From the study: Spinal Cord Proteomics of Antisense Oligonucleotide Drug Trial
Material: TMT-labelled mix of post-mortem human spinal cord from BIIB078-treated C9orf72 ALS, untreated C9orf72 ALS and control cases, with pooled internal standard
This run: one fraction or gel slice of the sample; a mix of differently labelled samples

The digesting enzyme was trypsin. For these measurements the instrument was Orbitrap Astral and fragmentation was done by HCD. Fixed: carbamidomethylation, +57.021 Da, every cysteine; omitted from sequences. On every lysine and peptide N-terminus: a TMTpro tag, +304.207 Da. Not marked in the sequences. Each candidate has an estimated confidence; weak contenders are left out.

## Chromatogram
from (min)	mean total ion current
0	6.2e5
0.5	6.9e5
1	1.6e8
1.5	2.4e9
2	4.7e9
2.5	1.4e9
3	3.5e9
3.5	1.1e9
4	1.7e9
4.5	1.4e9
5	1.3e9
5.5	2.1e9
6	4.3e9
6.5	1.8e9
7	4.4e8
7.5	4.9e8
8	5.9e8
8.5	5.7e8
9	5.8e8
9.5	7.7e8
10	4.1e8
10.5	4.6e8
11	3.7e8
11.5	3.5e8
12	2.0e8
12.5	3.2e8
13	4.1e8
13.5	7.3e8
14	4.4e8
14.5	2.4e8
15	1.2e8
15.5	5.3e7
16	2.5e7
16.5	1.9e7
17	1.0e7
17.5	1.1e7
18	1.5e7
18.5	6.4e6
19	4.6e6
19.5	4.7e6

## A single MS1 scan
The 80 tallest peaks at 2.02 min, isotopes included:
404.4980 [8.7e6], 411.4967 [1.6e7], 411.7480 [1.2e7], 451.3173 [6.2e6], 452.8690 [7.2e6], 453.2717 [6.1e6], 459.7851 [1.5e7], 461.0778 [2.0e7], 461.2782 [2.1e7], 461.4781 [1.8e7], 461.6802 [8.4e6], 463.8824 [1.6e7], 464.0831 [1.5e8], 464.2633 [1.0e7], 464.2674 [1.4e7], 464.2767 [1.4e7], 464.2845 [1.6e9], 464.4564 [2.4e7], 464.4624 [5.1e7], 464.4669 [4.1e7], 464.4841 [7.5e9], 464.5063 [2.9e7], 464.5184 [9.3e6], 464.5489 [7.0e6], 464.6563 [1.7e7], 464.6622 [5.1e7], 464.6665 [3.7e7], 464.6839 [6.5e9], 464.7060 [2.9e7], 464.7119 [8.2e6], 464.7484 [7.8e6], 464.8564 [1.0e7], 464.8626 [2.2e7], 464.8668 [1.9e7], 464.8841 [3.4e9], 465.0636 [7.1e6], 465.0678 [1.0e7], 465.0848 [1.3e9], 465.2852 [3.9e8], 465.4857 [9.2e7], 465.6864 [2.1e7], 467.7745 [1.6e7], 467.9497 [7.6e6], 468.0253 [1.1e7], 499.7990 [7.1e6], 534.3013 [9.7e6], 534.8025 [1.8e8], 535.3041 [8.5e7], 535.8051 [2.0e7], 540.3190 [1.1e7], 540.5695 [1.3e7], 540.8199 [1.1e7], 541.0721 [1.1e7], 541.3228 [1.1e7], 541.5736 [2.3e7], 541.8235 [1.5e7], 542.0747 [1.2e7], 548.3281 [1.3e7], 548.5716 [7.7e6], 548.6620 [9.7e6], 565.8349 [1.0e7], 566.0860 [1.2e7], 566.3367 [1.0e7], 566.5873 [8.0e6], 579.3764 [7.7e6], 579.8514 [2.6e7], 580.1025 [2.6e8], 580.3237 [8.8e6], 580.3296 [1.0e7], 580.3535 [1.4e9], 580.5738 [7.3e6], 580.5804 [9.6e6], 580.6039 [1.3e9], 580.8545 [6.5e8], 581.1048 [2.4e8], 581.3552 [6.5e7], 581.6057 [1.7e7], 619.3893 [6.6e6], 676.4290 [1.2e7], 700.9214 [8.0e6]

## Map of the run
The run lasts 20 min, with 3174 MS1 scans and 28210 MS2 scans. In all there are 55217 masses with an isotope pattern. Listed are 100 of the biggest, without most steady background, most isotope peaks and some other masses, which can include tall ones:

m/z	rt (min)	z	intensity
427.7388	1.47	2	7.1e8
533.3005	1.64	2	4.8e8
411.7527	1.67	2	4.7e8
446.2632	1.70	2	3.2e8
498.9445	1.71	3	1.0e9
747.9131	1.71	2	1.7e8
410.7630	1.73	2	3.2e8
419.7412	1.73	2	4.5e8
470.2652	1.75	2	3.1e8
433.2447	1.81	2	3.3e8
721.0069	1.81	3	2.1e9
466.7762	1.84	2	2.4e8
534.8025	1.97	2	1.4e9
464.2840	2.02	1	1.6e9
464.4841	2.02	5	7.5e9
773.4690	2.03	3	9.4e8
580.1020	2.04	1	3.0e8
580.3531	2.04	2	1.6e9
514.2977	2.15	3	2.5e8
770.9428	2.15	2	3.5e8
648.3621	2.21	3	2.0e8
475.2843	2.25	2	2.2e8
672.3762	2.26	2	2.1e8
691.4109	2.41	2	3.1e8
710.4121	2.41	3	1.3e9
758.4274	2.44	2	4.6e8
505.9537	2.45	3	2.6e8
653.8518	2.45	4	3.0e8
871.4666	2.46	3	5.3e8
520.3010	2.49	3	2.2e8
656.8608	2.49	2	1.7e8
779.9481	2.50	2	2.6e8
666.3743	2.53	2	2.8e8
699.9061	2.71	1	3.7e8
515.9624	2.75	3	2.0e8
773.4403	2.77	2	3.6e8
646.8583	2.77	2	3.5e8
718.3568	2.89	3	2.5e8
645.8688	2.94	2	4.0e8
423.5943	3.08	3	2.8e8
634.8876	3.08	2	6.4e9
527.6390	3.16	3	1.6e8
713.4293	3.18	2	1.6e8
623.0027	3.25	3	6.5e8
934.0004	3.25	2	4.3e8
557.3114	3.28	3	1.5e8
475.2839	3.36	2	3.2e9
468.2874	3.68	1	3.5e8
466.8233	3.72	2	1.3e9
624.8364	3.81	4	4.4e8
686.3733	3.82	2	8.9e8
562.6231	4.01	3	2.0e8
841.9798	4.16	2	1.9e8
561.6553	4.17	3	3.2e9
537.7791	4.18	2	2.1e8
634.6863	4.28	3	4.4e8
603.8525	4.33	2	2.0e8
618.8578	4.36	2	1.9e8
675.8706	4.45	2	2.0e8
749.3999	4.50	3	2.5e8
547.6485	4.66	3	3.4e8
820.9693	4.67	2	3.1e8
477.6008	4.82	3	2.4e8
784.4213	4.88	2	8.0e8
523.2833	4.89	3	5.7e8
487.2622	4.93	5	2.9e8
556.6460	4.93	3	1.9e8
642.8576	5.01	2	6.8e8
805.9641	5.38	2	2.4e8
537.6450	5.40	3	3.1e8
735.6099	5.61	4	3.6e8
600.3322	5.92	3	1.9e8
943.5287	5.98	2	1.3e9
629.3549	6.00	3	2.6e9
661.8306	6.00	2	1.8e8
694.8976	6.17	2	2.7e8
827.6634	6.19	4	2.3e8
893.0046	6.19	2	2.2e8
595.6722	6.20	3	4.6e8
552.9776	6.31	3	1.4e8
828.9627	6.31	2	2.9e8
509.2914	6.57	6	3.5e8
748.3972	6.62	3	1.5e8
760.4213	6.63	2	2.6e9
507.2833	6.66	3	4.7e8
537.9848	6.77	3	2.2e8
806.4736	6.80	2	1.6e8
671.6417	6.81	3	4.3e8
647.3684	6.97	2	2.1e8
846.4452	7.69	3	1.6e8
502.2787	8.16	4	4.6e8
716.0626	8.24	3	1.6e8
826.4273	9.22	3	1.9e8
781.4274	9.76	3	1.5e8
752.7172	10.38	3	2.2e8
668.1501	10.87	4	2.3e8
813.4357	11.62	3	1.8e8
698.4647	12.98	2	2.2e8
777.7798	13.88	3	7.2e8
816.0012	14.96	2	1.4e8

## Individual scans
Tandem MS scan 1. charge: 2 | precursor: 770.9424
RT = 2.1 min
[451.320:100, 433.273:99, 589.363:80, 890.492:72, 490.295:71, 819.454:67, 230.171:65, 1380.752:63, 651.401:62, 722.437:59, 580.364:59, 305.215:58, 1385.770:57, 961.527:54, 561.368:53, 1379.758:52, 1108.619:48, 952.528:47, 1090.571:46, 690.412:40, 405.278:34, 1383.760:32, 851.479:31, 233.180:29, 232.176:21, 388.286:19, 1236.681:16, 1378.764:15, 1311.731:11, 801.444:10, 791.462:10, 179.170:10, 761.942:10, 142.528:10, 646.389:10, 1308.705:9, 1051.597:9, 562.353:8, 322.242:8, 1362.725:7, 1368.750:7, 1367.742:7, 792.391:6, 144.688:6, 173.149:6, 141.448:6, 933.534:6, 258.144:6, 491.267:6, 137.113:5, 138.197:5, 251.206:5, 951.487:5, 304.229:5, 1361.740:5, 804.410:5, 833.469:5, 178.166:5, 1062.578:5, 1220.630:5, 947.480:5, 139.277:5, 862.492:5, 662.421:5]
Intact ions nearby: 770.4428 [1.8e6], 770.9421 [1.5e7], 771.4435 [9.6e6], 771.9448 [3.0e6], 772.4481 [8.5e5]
ID: QGVTEAAEK - 99%
Peak identities: 258.14 = int(GVT); 305.22 = cleaved tag; 405.28 = a1; 433.27 = b1; 451.32 = y1; 490.30 = b2; 561.37 = a3; 562.35 = y2-H2O; 580.36 = y2; 589.36 = b3; 651.40 = y3; 662.42 = a4; 690.41 = b4; 722.44 = y4; 761.94 = prec-H2O++; 791.46 = a5; 801.44 = b5-H2O; 819.45 = b5; 833.47 = y5-H2O; 851.48 = y5; 862.49 = a6; 890.49 = b6; 933.53 = a7; 952.53 = y6; 961.53 = b7; 1051.60 = y7; 1062.58 = a8; 1090.57 = b8; 1108.62 = y8

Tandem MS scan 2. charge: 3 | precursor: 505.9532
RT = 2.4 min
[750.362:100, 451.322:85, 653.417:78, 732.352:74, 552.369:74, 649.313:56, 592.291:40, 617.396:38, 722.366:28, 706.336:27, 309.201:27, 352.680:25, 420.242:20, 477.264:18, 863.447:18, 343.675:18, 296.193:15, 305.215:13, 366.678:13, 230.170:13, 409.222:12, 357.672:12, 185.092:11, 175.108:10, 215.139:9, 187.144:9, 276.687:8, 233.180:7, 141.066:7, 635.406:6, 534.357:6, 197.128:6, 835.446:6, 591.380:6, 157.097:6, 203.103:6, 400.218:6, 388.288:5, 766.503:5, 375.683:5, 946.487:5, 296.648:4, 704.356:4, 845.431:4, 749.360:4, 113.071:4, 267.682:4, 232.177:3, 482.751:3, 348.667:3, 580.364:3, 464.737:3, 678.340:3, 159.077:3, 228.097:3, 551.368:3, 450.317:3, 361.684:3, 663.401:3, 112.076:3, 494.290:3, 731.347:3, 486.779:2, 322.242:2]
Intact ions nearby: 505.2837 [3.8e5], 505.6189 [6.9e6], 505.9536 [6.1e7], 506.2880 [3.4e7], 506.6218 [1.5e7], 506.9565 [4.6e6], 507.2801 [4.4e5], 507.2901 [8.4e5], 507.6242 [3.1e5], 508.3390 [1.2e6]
ID: DGDGTITTK - 99%
Peak identities: 141.07 = int(GT-H2O); 159.08 = int(GT); 175.11 = int(TT-CO); 185.09 = int(TT-H2O); 187.14 = int(TI-CO); 197.13 = int(TI-H2O); 203.10 = int(TT); 215.14 = int(TI); 267.68 = y2-H2O++; 276.69 = y2++; 305.22 = cleaved tag; 420.24 = b1; 451.32 = y1; 477.26 = b2; 534.36 = y2-H2O; 552.37 = y2; 592.29 = b3; 635.41 = y3-H2O; 649.31 = b4; 653.42 = y3; 722.37 = a5; 732.35 = b5-H2O; 750.36 = b5; 766.50 = y4; 835.45 = a6; 845.43 = b6-H2O; 863.45 = b6; 946.49 = b7-H2O

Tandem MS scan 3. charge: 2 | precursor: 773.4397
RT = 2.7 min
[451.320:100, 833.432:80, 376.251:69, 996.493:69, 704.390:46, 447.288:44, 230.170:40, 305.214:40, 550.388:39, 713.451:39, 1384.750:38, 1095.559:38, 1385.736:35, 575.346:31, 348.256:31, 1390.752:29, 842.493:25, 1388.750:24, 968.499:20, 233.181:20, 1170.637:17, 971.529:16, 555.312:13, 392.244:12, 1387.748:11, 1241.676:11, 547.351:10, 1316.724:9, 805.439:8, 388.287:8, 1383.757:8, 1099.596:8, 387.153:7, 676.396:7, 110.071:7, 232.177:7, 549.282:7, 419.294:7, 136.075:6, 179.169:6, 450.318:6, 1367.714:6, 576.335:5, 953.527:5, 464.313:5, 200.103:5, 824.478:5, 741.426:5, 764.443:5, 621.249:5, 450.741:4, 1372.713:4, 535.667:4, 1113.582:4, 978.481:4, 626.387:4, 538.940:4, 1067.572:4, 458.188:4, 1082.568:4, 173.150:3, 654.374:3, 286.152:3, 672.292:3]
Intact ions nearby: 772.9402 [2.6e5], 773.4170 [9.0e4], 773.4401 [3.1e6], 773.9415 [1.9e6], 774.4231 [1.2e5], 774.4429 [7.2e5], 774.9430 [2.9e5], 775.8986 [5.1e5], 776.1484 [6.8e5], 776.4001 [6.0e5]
ID: AAQEEYVK - 99%
Peak identities: 136.08 = imm Y; 200.10 = int(AQ); 305.21 = cleaved tag; 348.26 = a1; 376.25 = b1; 387.15 = int(QEE); 419.29 = a2; 447.29 = b2; 451.32 = y1; 458.19 = int(AQEE); 547.35 = a3; 550.39 = y2; 575.35 = b3; 676.40 = a4; 704.39 = b4; 713.45 = y3; 764.44 = prec-H2O++; 805.44 = a5; 824.48 = y4-H2O; 833.43 = b5; 842.49 = y4; 953.53 = y5-H2O; 968.50 = a6; 971.53 = y5; 978.48 = b6-H2O; 996.49 = b6; 1067.57 = a7; 1082.57 = y6-NH3; 1095.56 = b7; 1099.60 = y6; 1170.64 = y7

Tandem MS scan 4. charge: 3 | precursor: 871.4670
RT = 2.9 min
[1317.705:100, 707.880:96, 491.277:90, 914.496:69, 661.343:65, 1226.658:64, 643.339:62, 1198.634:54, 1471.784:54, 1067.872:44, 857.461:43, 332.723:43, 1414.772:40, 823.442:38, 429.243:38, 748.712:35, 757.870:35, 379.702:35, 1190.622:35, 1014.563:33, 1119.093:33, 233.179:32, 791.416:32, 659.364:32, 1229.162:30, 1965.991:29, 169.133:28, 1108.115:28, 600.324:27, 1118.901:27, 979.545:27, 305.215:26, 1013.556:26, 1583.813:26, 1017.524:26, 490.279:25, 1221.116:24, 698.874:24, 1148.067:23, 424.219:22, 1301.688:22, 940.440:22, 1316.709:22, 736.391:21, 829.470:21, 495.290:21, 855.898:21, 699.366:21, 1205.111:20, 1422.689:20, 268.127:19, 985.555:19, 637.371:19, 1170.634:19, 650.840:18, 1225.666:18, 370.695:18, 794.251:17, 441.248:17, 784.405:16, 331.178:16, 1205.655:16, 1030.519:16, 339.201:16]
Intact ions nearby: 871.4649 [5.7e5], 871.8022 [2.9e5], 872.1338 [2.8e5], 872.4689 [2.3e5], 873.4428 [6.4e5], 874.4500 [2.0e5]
ID: GEP[+15.9949]GPVGVQGPP[+15.9949]GPAGEEGKR - 70%
Peak identities: 268.13 = int(P[+15.9949]GP); 305.22 = cleaved tag; 332.72 = y3++; 424.22 = int(P[+15.9949]GPVG); 490.28 = y6++; 491.28 = b2; 643.34 = b4-H2O; 650.84 = y10-NH3++; 659.36 = y10++; 661.34 = b4; 698.87 = y11-H2O++; 699.37 = y11-NH3++; 707.88 = y11++; 736.39 = y12++; 791.42 = y13-H2O++; 829.47 = a6; 857.46 = b6; 914.50 = b7; 979.55 = y6; 985.56 = a8; 1013.56 = b8; 1014.56 = b8 iso1; 1170.63 = a10; 1198.63 = b10; 1317.71 = y10; 1414.77 = y11; 1471.78 = y12

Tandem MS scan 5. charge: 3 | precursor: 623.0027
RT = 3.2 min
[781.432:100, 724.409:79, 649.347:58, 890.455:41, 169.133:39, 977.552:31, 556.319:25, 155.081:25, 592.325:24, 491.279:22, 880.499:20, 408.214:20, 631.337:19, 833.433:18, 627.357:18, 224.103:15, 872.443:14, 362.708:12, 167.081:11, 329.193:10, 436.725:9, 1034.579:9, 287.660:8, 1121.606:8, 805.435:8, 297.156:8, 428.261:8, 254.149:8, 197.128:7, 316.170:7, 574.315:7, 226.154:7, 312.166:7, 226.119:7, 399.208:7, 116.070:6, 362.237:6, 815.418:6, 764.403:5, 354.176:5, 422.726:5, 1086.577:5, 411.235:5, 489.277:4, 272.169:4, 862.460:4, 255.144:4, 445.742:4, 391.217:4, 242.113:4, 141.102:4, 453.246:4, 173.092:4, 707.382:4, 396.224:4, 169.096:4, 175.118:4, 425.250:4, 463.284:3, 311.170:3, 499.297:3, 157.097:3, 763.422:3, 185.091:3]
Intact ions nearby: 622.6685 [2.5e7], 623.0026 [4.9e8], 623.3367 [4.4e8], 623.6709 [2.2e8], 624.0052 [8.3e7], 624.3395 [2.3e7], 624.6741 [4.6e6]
ID: GETGPSGPVGPAGAVGPR - 99%
Peak identities: 141.10 = int(PA-CO); 155.08 = int(GP); 157.10 = int(VG); 167.08 = int(PS-H2O); 169.10 = int(PA); 169.13 = int(PV-CO); 175.12 = y1; 185.09 = int(PS); 197.13 = int(PV); 224.10 = int(GPS-H2O); 226.12 = int(GPA); 242.11 = int(GPS); 254.15 = int(GPV); 255.14 = y2-NH3; 272.17 = y2; 297.16 = int(PAGA); 311.17 = int(GPVG); 312.17 = y3-NH3; 329.19 = y3; 362.24 = b1; 362.71 = y8++; 391.22 = y9++; 396.22 = int(PAGAV); 411.24 = y4-NH3; 428.26 = y4; 453.25 = int(PAGAVG); 463.28 = a2; 489.28 = y11++; 491.28 = b2; 499.30 = y5; 556.32 = y6; 574.32 = b3-H2O; 592.33 = b3; 627.36 = y7; 631.34 = b4-H2O; 649.35 = b4; 707.38 = y8-NH3; 724.41 = y8; 764.40 = y9-NH3; 781.43 = y9; 805.44 = a6; 815.42 = b6-H2O; 833.43 = b6; 862.46 = a7; 872.44 = b7-H2O; 880.50 = y10; 890.46 = b7; 977.55 = y11; 1034.58 = y12; 1086.58 = b9; 1121.61 = y13

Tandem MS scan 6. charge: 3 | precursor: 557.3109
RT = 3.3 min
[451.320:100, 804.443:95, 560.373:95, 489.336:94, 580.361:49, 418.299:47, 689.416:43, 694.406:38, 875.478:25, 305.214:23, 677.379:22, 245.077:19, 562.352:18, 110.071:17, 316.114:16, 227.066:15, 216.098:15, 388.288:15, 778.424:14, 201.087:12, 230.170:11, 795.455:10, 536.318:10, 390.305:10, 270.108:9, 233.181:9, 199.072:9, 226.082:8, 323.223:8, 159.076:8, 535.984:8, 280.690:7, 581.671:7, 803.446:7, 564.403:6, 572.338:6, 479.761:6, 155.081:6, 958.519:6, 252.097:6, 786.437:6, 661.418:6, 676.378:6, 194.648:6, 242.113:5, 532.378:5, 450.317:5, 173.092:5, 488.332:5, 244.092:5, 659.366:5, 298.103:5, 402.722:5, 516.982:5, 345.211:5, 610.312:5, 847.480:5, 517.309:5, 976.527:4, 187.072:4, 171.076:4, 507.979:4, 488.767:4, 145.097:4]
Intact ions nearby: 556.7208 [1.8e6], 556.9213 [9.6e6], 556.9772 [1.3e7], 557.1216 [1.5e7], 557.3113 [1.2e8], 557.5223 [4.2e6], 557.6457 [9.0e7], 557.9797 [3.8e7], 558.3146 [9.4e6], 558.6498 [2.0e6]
ID: LAAEDATNEK - 99%
Peak identities: 145.10 = int(AT-CO); 155.08 = int(AT-H2O); 159.08 = int(DA-CO); 173.09 = int(AT); 187.07 = int(DA); 201.09 = int(AE); 216.10 = int(TN); 226.08 = int(NE-H2O); 227.07 = int(ED-H2O); 244.09 = int(NE); 245.08 = int(ED); 298.10 = int(AED-H2O); 305.21 = cleaved tag; 316.11 = int(AED); 390.31 = a1; 418.30 = b1; 451.32 = y1; 489.34 = b2; 532.38 = a3; 560.37 = b3; 562.35 = y2-H2O; 580.36 = y2; 661.42 = a4; 677.38 = y3-NH3; 689.42 = b4; 694.41 = y3; 778.42 = y4-NH3; 786.44 = b5-H2O; 795.46 = y4; 804.44 = b5; 847.48 = a6; 875.48 = b6; 958.52 = b7-H2O; 976.53 = b7

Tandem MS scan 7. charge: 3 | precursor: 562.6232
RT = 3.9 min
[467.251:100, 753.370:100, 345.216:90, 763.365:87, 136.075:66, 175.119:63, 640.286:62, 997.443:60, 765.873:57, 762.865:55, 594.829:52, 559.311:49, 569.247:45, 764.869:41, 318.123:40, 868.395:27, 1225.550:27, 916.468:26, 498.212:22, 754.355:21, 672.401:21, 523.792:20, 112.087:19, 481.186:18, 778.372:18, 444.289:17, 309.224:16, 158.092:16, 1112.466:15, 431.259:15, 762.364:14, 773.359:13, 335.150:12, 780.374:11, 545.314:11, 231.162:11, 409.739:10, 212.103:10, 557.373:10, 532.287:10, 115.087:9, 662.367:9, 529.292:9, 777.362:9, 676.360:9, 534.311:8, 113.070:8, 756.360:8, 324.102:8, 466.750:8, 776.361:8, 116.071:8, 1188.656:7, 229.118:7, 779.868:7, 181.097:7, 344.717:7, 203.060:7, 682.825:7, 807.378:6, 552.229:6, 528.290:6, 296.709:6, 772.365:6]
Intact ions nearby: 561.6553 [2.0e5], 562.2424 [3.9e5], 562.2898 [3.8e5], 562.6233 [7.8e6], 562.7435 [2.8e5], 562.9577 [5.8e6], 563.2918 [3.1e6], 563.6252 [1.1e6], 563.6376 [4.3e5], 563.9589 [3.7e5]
ID: RLDEDLAAYCR - 99%
Peak identities: 112.09 = imm R-NH3; 136.08 = imm Y; 158.09 = y1-NH3; 175.12 = y1; 229.12 = int(LD); 231.16 = b1++; 318.12 = y2-NH3; 324.10 = int(YC); 335.15 = y2; 345.22 = b3++; 409.74 = b4++; 467.25 = b5++; 481.19 = y3-NH3; 498.21 = y3; 523.79 = b6++; 557.37 = b2-NH3; 559.31 = b7++; 569.25 = y4; 594.83 = b8++; 640.29 = y5; 672.40 = b3-NH3; 676.36 = b9++; 753.37 = y6; 868.40 = y7; 916.47 = b5-NH3; 997.44 = y8; 1112.47 = y9; 1188.66 = b8; 1225.55 = y10

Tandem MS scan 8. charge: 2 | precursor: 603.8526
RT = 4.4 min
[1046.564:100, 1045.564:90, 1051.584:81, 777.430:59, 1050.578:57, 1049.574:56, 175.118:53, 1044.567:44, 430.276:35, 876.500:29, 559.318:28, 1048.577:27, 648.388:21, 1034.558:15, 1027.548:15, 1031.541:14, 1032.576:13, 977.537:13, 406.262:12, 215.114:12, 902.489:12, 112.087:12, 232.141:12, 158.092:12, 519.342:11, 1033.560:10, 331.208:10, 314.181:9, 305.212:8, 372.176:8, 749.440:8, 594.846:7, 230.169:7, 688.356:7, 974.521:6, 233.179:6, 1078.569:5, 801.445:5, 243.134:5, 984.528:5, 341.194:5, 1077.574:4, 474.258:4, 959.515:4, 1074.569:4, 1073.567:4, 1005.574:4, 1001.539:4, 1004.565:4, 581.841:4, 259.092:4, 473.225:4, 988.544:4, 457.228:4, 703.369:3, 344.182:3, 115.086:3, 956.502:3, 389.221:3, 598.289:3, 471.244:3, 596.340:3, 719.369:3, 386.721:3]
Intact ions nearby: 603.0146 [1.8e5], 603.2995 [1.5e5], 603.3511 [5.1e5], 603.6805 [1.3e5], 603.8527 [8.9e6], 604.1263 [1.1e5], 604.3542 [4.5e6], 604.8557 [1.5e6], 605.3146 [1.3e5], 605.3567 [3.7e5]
ID: TIEEVVGR - 99%
Peak identities: 112.09 = imm R-NH3; 158.09 = y1-NH3; 175.12 = y1; 215.11 = y2-NH3; 232.14 = y2; 305.21 = cleaved tag; 314.18 = y3-NH3; 331.21 = y3; 372.18 = int(IEE); 406.26 = b1; 430.28 = y4; 457.23 = int(EEVV); 471.24 = int(IEEV); 519.34 = b2; 559.32 = y5; 594.85 = prec-H2O++; 648.39 = b3; 688.36 = y6; 777.43 = b4; 801.45 = y7; 876.50 = b5

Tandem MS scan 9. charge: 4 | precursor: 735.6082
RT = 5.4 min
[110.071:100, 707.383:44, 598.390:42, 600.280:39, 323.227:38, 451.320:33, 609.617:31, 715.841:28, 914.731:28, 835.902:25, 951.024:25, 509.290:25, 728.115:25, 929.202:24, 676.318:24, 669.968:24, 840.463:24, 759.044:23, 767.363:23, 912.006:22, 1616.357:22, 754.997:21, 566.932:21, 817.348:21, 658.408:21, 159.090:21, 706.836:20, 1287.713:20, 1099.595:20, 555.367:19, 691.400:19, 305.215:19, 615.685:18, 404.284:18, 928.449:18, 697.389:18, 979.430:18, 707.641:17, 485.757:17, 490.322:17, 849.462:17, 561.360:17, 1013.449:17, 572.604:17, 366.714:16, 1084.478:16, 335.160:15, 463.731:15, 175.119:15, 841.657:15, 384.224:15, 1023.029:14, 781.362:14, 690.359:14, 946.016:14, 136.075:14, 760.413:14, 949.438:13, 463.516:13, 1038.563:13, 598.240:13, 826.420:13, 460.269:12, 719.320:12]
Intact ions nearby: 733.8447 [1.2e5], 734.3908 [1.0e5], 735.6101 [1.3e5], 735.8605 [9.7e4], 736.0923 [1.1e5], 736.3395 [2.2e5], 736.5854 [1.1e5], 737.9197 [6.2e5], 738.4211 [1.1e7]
ID: SQLESHSDQNMHQAEEWFK - 99%
Peak identities: 110.07 = imm H; 159.09 = imm W; 305.22 = cleaved tag; 384.22 = y3-NH3++; 451.32 = y1; 566.93 = b12+++; 598.39 = y2; 609.62 = b13+++; 676.32 = b15+++; 706.84 = b10-H2O++; 715.84 = b10++; 719.32 = b16+++; 781.36 = b11++; 849.46 = b5; 949.44 = b14++

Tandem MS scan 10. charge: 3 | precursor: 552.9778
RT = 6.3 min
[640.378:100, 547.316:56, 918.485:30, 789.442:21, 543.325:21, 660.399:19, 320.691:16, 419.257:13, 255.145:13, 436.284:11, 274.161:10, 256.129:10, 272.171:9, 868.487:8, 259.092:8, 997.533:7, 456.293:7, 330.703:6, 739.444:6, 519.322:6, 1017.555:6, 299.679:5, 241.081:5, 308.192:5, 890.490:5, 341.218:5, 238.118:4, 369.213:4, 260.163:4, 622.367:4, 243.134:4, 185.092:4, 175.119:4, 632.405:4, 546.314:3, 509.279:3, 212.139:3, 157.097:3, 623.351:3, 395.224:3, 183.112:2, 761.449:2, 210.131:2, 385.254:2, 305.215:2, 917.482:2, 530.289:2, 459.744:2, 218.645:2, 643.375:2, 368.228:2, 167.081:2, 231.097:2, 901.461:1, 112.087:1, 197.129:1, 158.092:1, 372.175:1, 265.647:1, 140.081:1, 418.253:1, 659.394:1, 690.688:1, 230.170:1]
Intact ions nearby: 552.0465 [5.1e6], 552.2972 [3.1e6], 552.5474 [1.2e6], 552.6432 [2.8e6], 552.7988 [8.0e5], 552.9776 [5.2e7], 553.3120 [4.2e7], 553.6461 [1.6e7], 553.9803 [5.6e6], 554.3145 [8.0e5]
ID: NQLEEVPSALPR - 99%
Peak identities: 112.09 = imm R-NH3; 157.10 = int(PS-CO); 158.09 = y1-NH3; 167.08 = int(PS-H2O); 175.12 = y1; 185.09 = int(PS); 197.13 = int(VP); 231.10 = int(EE-CO); 238.12 = int(PSA-H2O); 241.08 = int(EE-H2O); 243.13 = int(LE); 255.15 = y2-NH3; 256.13 = int(PSA); 259.09 = int(EE); 272.17 = y2; 305.22 = cleaved tag; 320.69 = y6++; 368.23 = y3-NH3; 369.21 = int(PSAL); 372.18 = int(LEE); 385.25 = y3; 419.26 = b1; 456.29 = y4; 519.32 = a2; 530.29 = b2-NH3; 543.33 = y5; 547.32 = b2; 622.37 = y6-H2O; 623.35 = y6-NH3; 632.41 = a3; 640.38 = y6; 643.38 = b3-NH3; 660.40 = b3; 739.44 = y7; 761.45 = a4; 789.44 = b4; 868.49 = y8; 890.49 = a5; 901.46 = b5-NH3; 918.49 = b5; 997.53 = y9; 1017.56 = b6

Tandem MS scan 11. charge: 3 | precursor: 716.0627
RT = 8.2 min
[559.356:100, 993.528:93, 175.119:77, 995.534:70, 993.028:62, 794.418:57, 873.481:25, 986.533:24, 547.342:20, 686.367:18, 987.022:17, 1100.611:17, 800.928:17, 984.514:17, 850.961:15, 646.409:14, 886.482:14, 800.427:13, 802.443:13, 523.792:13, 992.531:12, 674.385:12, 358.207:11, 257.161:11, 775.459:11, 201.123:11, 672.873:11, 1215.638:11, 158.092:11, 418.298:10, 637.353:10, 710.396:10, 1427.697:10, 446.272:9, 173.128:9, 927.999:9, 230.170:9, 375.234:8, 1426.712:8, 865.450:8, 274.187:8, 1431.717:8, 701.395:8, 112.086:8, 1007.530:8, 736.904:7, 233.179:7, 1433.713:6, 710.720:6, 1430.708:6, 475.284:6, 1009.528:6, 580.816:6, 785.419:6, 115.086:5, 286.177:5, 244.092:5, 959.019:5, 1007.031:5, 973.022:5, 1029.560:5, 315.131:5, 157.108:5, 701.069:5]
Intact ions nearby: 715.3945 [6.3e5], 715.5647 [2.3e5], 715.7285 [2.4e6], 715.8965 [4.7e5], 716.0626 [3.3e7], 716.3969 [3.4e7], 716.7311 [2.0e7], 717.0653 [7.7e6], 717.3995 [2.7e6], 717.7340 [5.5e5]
ID: LEVERDNLAQDLATVR - 99%
Peak identities: 112.09 = imm R-NH3; 157.11 = y1-H2O; 158.09 = y1-NH3; 173.13 = int(TV-CO); 175.12 = y1; 201.12 = int(TV); 244.09 = int(QD); 257.16 = y2-NH3; 274.19 = y2; 286.18 = int(LAT); 315.13 = int(AQD); 358.21 = y3-NH3; 375.23 = y3; 418.30 = b1; 446.27 = y4; 523.79 = b6++; 547.34 = b2; 559.36 = y5; 580.82 = b7++; 637.35 = b8++; 646.41 = b3; 672.87 = b9++; 674.39 = y6; 686.37 = y12++; 710.40 = prec-NH3+++; 736.90 = b10++; 775.46 = b4; 785.42 = y7-NH3; 794.42 = b11++; 800.43 = y14++; 800.93 = y14++ iso1; 802.44 = y7; 850.96 = b12++; 873.48 = y8; 886.48 = b13++; 928.00 = b14-H2O++; 986.53 = b15++; 1029.56 = b6-NH3; 1100.61 = y10; 1215.64 = y11

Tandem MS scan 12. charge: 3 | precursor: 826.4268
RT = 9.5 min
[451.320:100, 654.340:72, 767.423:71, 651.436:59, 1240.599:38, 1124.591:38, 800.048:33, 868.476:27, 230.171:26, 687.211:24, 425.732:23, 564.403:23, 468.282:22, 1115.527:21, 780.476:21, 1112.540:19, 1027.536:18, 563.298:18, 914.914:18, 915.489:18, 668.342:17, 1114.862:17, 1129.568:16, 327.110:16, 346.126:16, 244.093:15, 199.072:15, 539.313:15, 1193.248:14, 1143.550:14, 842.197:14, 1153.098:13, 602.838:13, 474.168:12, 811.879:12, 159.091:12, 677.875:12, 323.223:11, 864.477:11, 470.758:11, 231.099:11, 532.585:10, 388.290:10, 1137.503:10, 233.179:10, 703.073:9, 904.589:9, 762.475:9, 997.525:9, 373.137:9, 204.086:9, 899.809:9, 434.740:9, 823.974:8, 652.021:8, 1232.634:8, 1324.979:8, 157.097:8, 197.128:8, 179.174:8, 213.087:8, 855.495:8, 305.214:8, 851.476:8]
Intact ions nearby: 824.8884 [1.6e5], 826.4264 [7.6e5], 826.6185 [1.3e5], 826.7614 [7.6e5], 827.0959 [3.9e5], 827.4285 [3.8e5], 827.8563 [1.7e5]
ID: YADLTEDQLPSCESLK - 99%
Peak identities: 213.09 = int(TE-H2O); 231.10 = int(TE); 244.09 = int(DQ); 305.21 = cleaved tag; 346.13 = int(TED); 373.14 = int(EDQ); 451.32 = y1; 468.28 = b1; 470.76 = y5++; 539.31 = b2; 564.40 = y2; 651.44 = y3; 654.34 = b3; 767.42 = b4; 780.48 = y4; 868.48 = b5; 1027.54 = y6; 1112.54 = b7; 1124.59 = y7; 1240.60 = b8

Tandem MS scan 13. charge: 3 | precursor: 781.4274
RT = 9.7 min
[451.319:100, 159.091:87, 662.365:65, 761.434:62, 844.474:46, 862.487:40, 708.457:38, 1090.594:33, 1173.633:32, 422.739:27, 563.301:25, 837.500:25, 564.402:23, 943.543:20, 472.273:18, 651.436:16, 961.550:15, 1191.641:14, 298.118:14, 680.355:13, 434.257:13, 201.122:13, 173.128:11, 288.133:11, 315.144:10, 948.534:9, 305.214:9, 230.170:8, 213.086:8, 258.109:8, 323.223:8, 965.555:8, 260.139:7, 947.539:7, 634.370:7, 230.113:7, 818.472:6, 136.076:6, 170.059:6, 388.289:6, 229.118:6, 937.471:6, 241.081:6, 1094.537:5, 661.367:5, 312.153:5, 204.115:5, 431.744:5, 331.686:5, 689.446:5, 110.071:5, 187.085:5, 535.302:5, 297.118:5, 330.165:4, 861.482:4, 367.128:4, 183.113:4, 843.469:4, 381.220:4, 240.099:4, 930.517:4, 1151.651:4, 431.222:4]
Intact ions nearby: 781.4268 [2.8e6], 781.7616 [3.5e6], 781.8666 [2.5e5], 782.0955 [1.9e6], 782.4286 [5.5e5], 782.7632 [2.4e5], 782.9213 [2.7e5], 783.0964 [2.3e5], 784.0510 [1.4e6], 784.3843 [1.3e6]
ID: EEVVTVETWQEGSLK - 99%
Peak identities: 159.09 = imm W; 173.13 = int(VT-CO); 183.11 = int(VT-H2O); 201.12 = int(VT); 229.12 = int(EV); 230.11 = int(QE-CO); 240.10 = int(QE-H2O); 258.11 = int(QE); 260.14 = int(TW-CO); 288.13 = int(TW); 305.21 = cleaved tag; 312.15 = int(TVE-H2O); 315.14 = int(WQ); 330.17 = int(TVE); 434.26 = b1; 451.32 = y1; 535.30 = a2; 563.30 = b2; 564.40 = y2; 634.37 = a3; 651.44 = y3; 662.37 = b3; 708.46 = y4; 761.43 = b4; 837.50 = y5; 844.47 = b5-H2O; 862.49 = b5; 943.54 = b6-H2O; 947.54 = y6-H2O; 948.53 = y6-NH3; 961.55 = b6; 965.56 = y6; 1090.59 = b7; 1173.63 = b8-H2O; 1191.64 = b8

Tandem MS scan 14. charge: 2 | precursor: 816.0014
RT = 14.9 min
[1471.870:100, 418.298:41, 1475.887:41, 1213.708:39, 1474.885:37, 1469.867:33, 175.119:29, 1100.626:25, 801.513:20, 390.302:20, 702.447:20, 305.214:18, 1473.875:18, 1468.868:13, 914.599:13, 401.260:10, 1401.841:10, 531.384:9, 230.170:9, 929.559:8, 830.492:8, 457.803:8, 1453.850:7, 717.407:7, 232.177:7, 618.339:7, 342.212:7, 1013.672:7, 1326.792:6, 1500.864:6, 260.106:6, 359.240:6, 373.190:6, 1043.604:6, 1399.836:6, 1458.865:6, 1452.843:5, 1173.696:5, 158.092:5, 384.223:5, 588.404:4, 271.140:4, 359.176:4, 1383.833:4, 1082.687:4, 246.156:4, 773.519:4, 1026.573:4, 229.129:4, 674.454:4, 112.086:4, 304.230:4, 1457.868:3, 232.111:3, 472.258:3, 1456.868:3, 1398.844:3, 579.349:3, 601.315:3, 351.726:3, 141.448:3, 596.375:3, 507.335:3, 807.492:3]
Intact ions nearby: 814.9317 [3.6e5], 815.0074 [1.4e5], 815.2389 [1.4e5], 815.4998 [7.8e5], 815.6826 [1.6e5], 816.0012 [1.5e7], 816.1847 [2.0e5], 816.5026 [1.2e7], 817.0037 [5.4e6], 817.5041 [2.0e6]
ID: LLGNVLVCVLAR - 99%
Peak identities: 112.09 = imm R-NH3; 158.09 = y1-NH3; 175.12 = y1; 229.13 = y2-NH3; 232.11 = int(VC-CO); 246.16 = y2; 260.11 = int(VC); 271.14 = int(GNV); 305.21 = cleaved tag; 342.21 = y3-NH3; 359.18 = int(VCV); 359.24 = y3; 373.19 = int(LVC); 384.22 = int(LGNV); 390.30 = a1; 418.30 = b1; 472.26 = int(VLVC); 531.38 = b2; 588.40 = b3; 601.32 = y5-NH3; 618.34 = y5; 674.45 = a4; 702.45 = b4; 717.41 = y6; 773.52 = a5; 801.51 = b5; 807.49 = prec-NH3++; 830.49 = y7; 914.60 = b6; 929.56 = y8; 1013.67 = b7; 1026.57 = y9-NH3; 1043.60 = y9; 1100.63 = y10; 1173.70 = b8; 1213.71 = y11

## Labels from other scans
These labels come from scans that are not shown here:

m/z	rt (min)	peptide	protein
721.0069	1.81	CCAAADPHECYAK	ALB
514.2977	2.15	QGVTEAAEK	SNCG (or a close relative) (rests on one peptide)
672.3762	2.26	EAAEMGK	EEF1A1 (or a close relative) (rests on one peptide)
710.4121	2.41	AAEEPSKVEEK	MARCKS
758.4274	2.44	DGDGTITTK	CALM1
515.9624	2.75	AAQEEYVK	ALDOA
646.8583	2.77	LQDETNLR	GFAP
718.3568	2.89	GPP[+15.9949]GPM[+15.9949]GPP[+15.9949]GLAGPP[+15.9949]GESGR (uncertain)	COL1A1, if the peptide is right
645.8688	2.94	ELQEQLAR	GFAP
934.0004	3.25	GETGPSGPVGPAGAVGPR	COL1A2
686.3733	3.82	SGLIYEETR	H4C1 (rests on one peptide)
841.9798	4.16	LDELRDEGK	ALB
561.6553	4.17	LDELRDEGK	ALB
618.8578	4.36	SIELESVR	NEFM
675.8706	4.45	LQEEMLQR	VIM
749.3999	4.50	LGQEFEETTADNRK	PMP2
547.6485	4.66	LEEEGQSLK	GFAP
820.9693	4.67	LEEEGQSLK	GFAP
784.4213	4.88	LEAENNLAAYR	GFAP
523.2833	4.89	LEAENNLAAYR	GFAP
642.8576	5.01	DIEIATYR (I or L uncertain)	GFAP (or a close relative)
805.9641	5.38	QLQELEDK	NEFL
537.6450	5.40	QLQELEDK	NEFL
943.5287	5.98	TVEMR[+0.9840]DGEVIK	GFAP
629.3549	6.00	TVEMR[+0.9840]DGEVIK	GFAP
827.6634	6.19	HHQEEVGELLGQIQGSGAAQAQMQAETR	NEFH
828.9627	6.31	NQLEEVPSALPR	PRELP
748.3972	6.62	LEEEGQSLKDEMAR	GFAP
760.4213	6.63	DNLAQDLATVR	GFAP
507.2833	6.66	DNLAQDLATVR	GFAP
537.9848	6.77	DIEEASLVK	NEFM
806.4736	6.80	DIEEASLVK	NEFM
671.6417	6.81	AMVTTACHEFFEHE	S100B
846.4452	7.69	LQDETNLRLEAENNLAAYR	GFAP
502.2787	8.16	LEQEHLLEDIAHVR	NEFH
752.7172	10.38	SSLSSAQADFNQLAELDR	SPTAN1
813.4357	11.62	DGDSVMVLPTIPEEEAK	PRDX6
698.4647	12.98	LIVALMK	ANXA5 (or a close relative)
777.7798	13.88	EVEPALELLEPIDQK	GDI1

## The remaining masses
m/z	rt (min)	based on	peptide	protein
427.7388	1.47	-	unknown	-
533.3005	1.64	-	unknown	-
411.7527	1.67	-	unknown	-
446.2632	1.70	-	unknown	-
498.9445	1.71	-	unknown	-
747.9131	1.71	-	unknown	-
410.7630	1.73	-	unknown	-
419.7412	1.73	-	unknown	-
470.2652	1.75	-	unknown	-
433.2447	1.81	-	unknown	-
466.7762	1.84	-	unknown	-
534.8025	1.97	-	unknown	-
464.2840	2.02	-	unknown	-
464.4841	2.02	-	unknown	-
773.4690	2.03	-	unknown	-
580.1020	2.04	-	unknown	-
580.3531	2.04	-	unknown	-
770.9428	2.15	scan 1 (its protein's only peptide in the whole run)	QGVTEAAEK	SNCG (or a close relative) (rests on one peptide)
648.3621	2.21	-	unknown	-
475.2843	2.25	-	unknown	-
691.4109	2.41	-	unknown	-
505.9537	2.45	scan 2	DGDGTITTK	CALM1
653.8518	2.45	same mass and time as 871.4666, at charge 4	GEP[+15.9949]GPVGVQGPP[+15.9949]GPAGEEGKR (uncertain)	COL1A1, if the peptide is right
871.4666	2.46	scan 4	GEP[+15.9949]GPVGVQGPP[+15.9949]GPAGEEGKR (uncertain)	COL1A1, if the peptide is right
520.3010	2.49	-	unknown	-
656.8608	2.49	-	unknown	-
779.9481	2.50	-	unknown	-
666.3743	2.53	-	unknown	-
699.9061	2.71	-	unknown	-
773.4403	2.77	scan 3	AAQEEYVK	ALDOA
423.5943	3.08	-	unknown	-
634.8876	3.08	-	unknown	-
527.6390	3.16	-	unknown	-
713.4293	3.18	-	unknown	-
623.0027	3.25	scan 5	GETGPSGPVGPAGAVGPR	COL1A2
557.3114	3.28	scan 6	LAAEDATNEK	NEFL
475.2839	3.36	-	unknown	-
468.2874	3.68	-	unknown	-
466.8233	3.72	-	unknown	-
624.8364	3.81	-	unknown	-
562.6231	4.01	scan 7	RLDEDLAAYCR	CNP
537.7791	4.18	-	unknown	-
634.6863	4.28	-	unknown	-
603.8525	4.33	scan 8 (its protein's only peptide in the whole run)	TIEEVVGR	ALDH2 (rests on one peptide)
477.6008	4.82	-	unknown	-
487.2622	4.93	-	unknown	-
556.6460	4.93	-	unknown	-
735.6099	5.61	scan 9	SQLESHSDQNMHQAEEWFK	NEFM
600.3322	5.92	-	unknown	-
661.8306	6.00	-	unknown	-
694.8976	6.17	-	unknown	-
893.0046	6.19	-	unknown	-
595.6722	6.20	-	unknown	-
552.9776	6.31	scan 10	NQLEEVPSALPR	PRELP
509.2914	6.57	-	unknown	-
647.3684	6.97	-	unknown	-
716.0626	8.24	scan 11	LEVERDNLAQDLATVR	GFAP
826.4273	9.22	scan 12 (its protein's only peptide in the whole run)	YADLTEDQLPSCESLK	PGAM1 (rests on one peptide)
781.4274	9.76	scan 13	EEVVTVETWQEGSLK	GSTP1
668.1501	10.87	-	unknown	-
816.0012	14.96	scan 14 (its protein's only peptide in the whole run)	LLGNVLVCVLAR	HBD (or a close relative) (rests on one peptide)

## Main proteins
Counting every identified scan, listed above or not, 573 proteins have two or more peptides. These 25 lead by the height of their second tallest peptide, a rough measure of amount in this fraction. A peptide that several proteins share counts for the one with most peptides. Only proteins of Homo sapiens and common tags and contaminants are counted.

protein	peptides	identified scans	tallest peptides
Glial fibrillary acidic protein (GFAP, P14136)	49	98	2.6e9 2.6e9 8.0e8
Albumin (ALB, P02768)	26	49	3.2e9 2.1e9 1.1e8
Collagen alpha-1(I) chain (COL1A1, P02452)	10	13	5.3e8 2.5e8 4.9e6
Neurofilament heavy polypeptide (NEFH, P12036)	12	26	4.6e8 2.3e8 1.4e7
Neurofilament medium polypeptide (NEFM, P07197)	29	45	3.6e8 2.2e8 1.9e8
Neurofilament light polypeptide (NEFL, P07196)	15	27	3.1e8 1.5e8 9.6e7
Rab GDP dissociation inhibitor alpha (GDI1, P31150)	5	23	7.2e8 1.2e8 1.7e6
Alpha-1-antitrypsin (SERPINA1, P01009)	7	16	1.4e8 1.2e8 7.6e7
Annexin A5 (ANXA5, P08758)	7	13	2.2e8 1.2e8 8.3e6
2',3'-cyclic-nucleotide 3'-phosphodiesterase (CNP, P09543)	13	16	2.0e8 1.0e8 6.0e7
Protein S100-B (S100B, P04271)	5	8	4.3e8 9.9e7 4.2e6
Calmodulin-1 (CALM1, P0DP23)	6	8	4.6e8 9.7e7 7.6e6
Collagen alpha-2(I) chain (COL1A2, P08123)	13	20	6.5e8 9.2e7 1.0e7
Septin-7 (SEPTIN7, Q16181)	7	16	8.6e7 8.3e7 4.3e7
Methylmalonate-semialdehyde/malonate-semialdehyde dehydrogenase [acylating], mitochondrial (ALDH6A1, Q02252)	6	11	1.1e8 8.2e7 4.7e7
Myelin proteolipid protein (PLP1, P60201)	11	31	1.3e8 7.9e7 5.2e7
Collagen alpha-2(VI) chain (COL6A2, P12110)	4	5	1.3e8 7.8e7 4.5e6
Hemoglobin subunit alpha (HBA1, P69905)	4	17	1.3e8 7.3e7 3.1e7
Spectrin beta chain, non-erythrocytic 1 (SPTBN1, Q01082)	22	28	2.0e8 7.2e7 5.8e7
Myristoylated alanine-rich C-kinase substrate (MARCKS, P29966)	5	8	1.3e9 6.4e7 3.8e6
Clathrin heavy chain 1 (CLTC, Q00610)	11	22	1.2e8 6.0e7 4.1e7
Poly(rC)-binding protein 2 (PCBP2, Q15366)	3	4	6.9e7 5.2e7 8.4e5
Myosin-9 (MYH9, P35579)	13	20	7.6e7 4.4e7 4.1e7
Microtubule-associated protein 4 (MAP4, P27816)	5	7	6.3e7 4.4e7 7.3e6
Annexin A6 (ANXA6, P08133)	7	10	8.2e7 4.0e7 3.0e6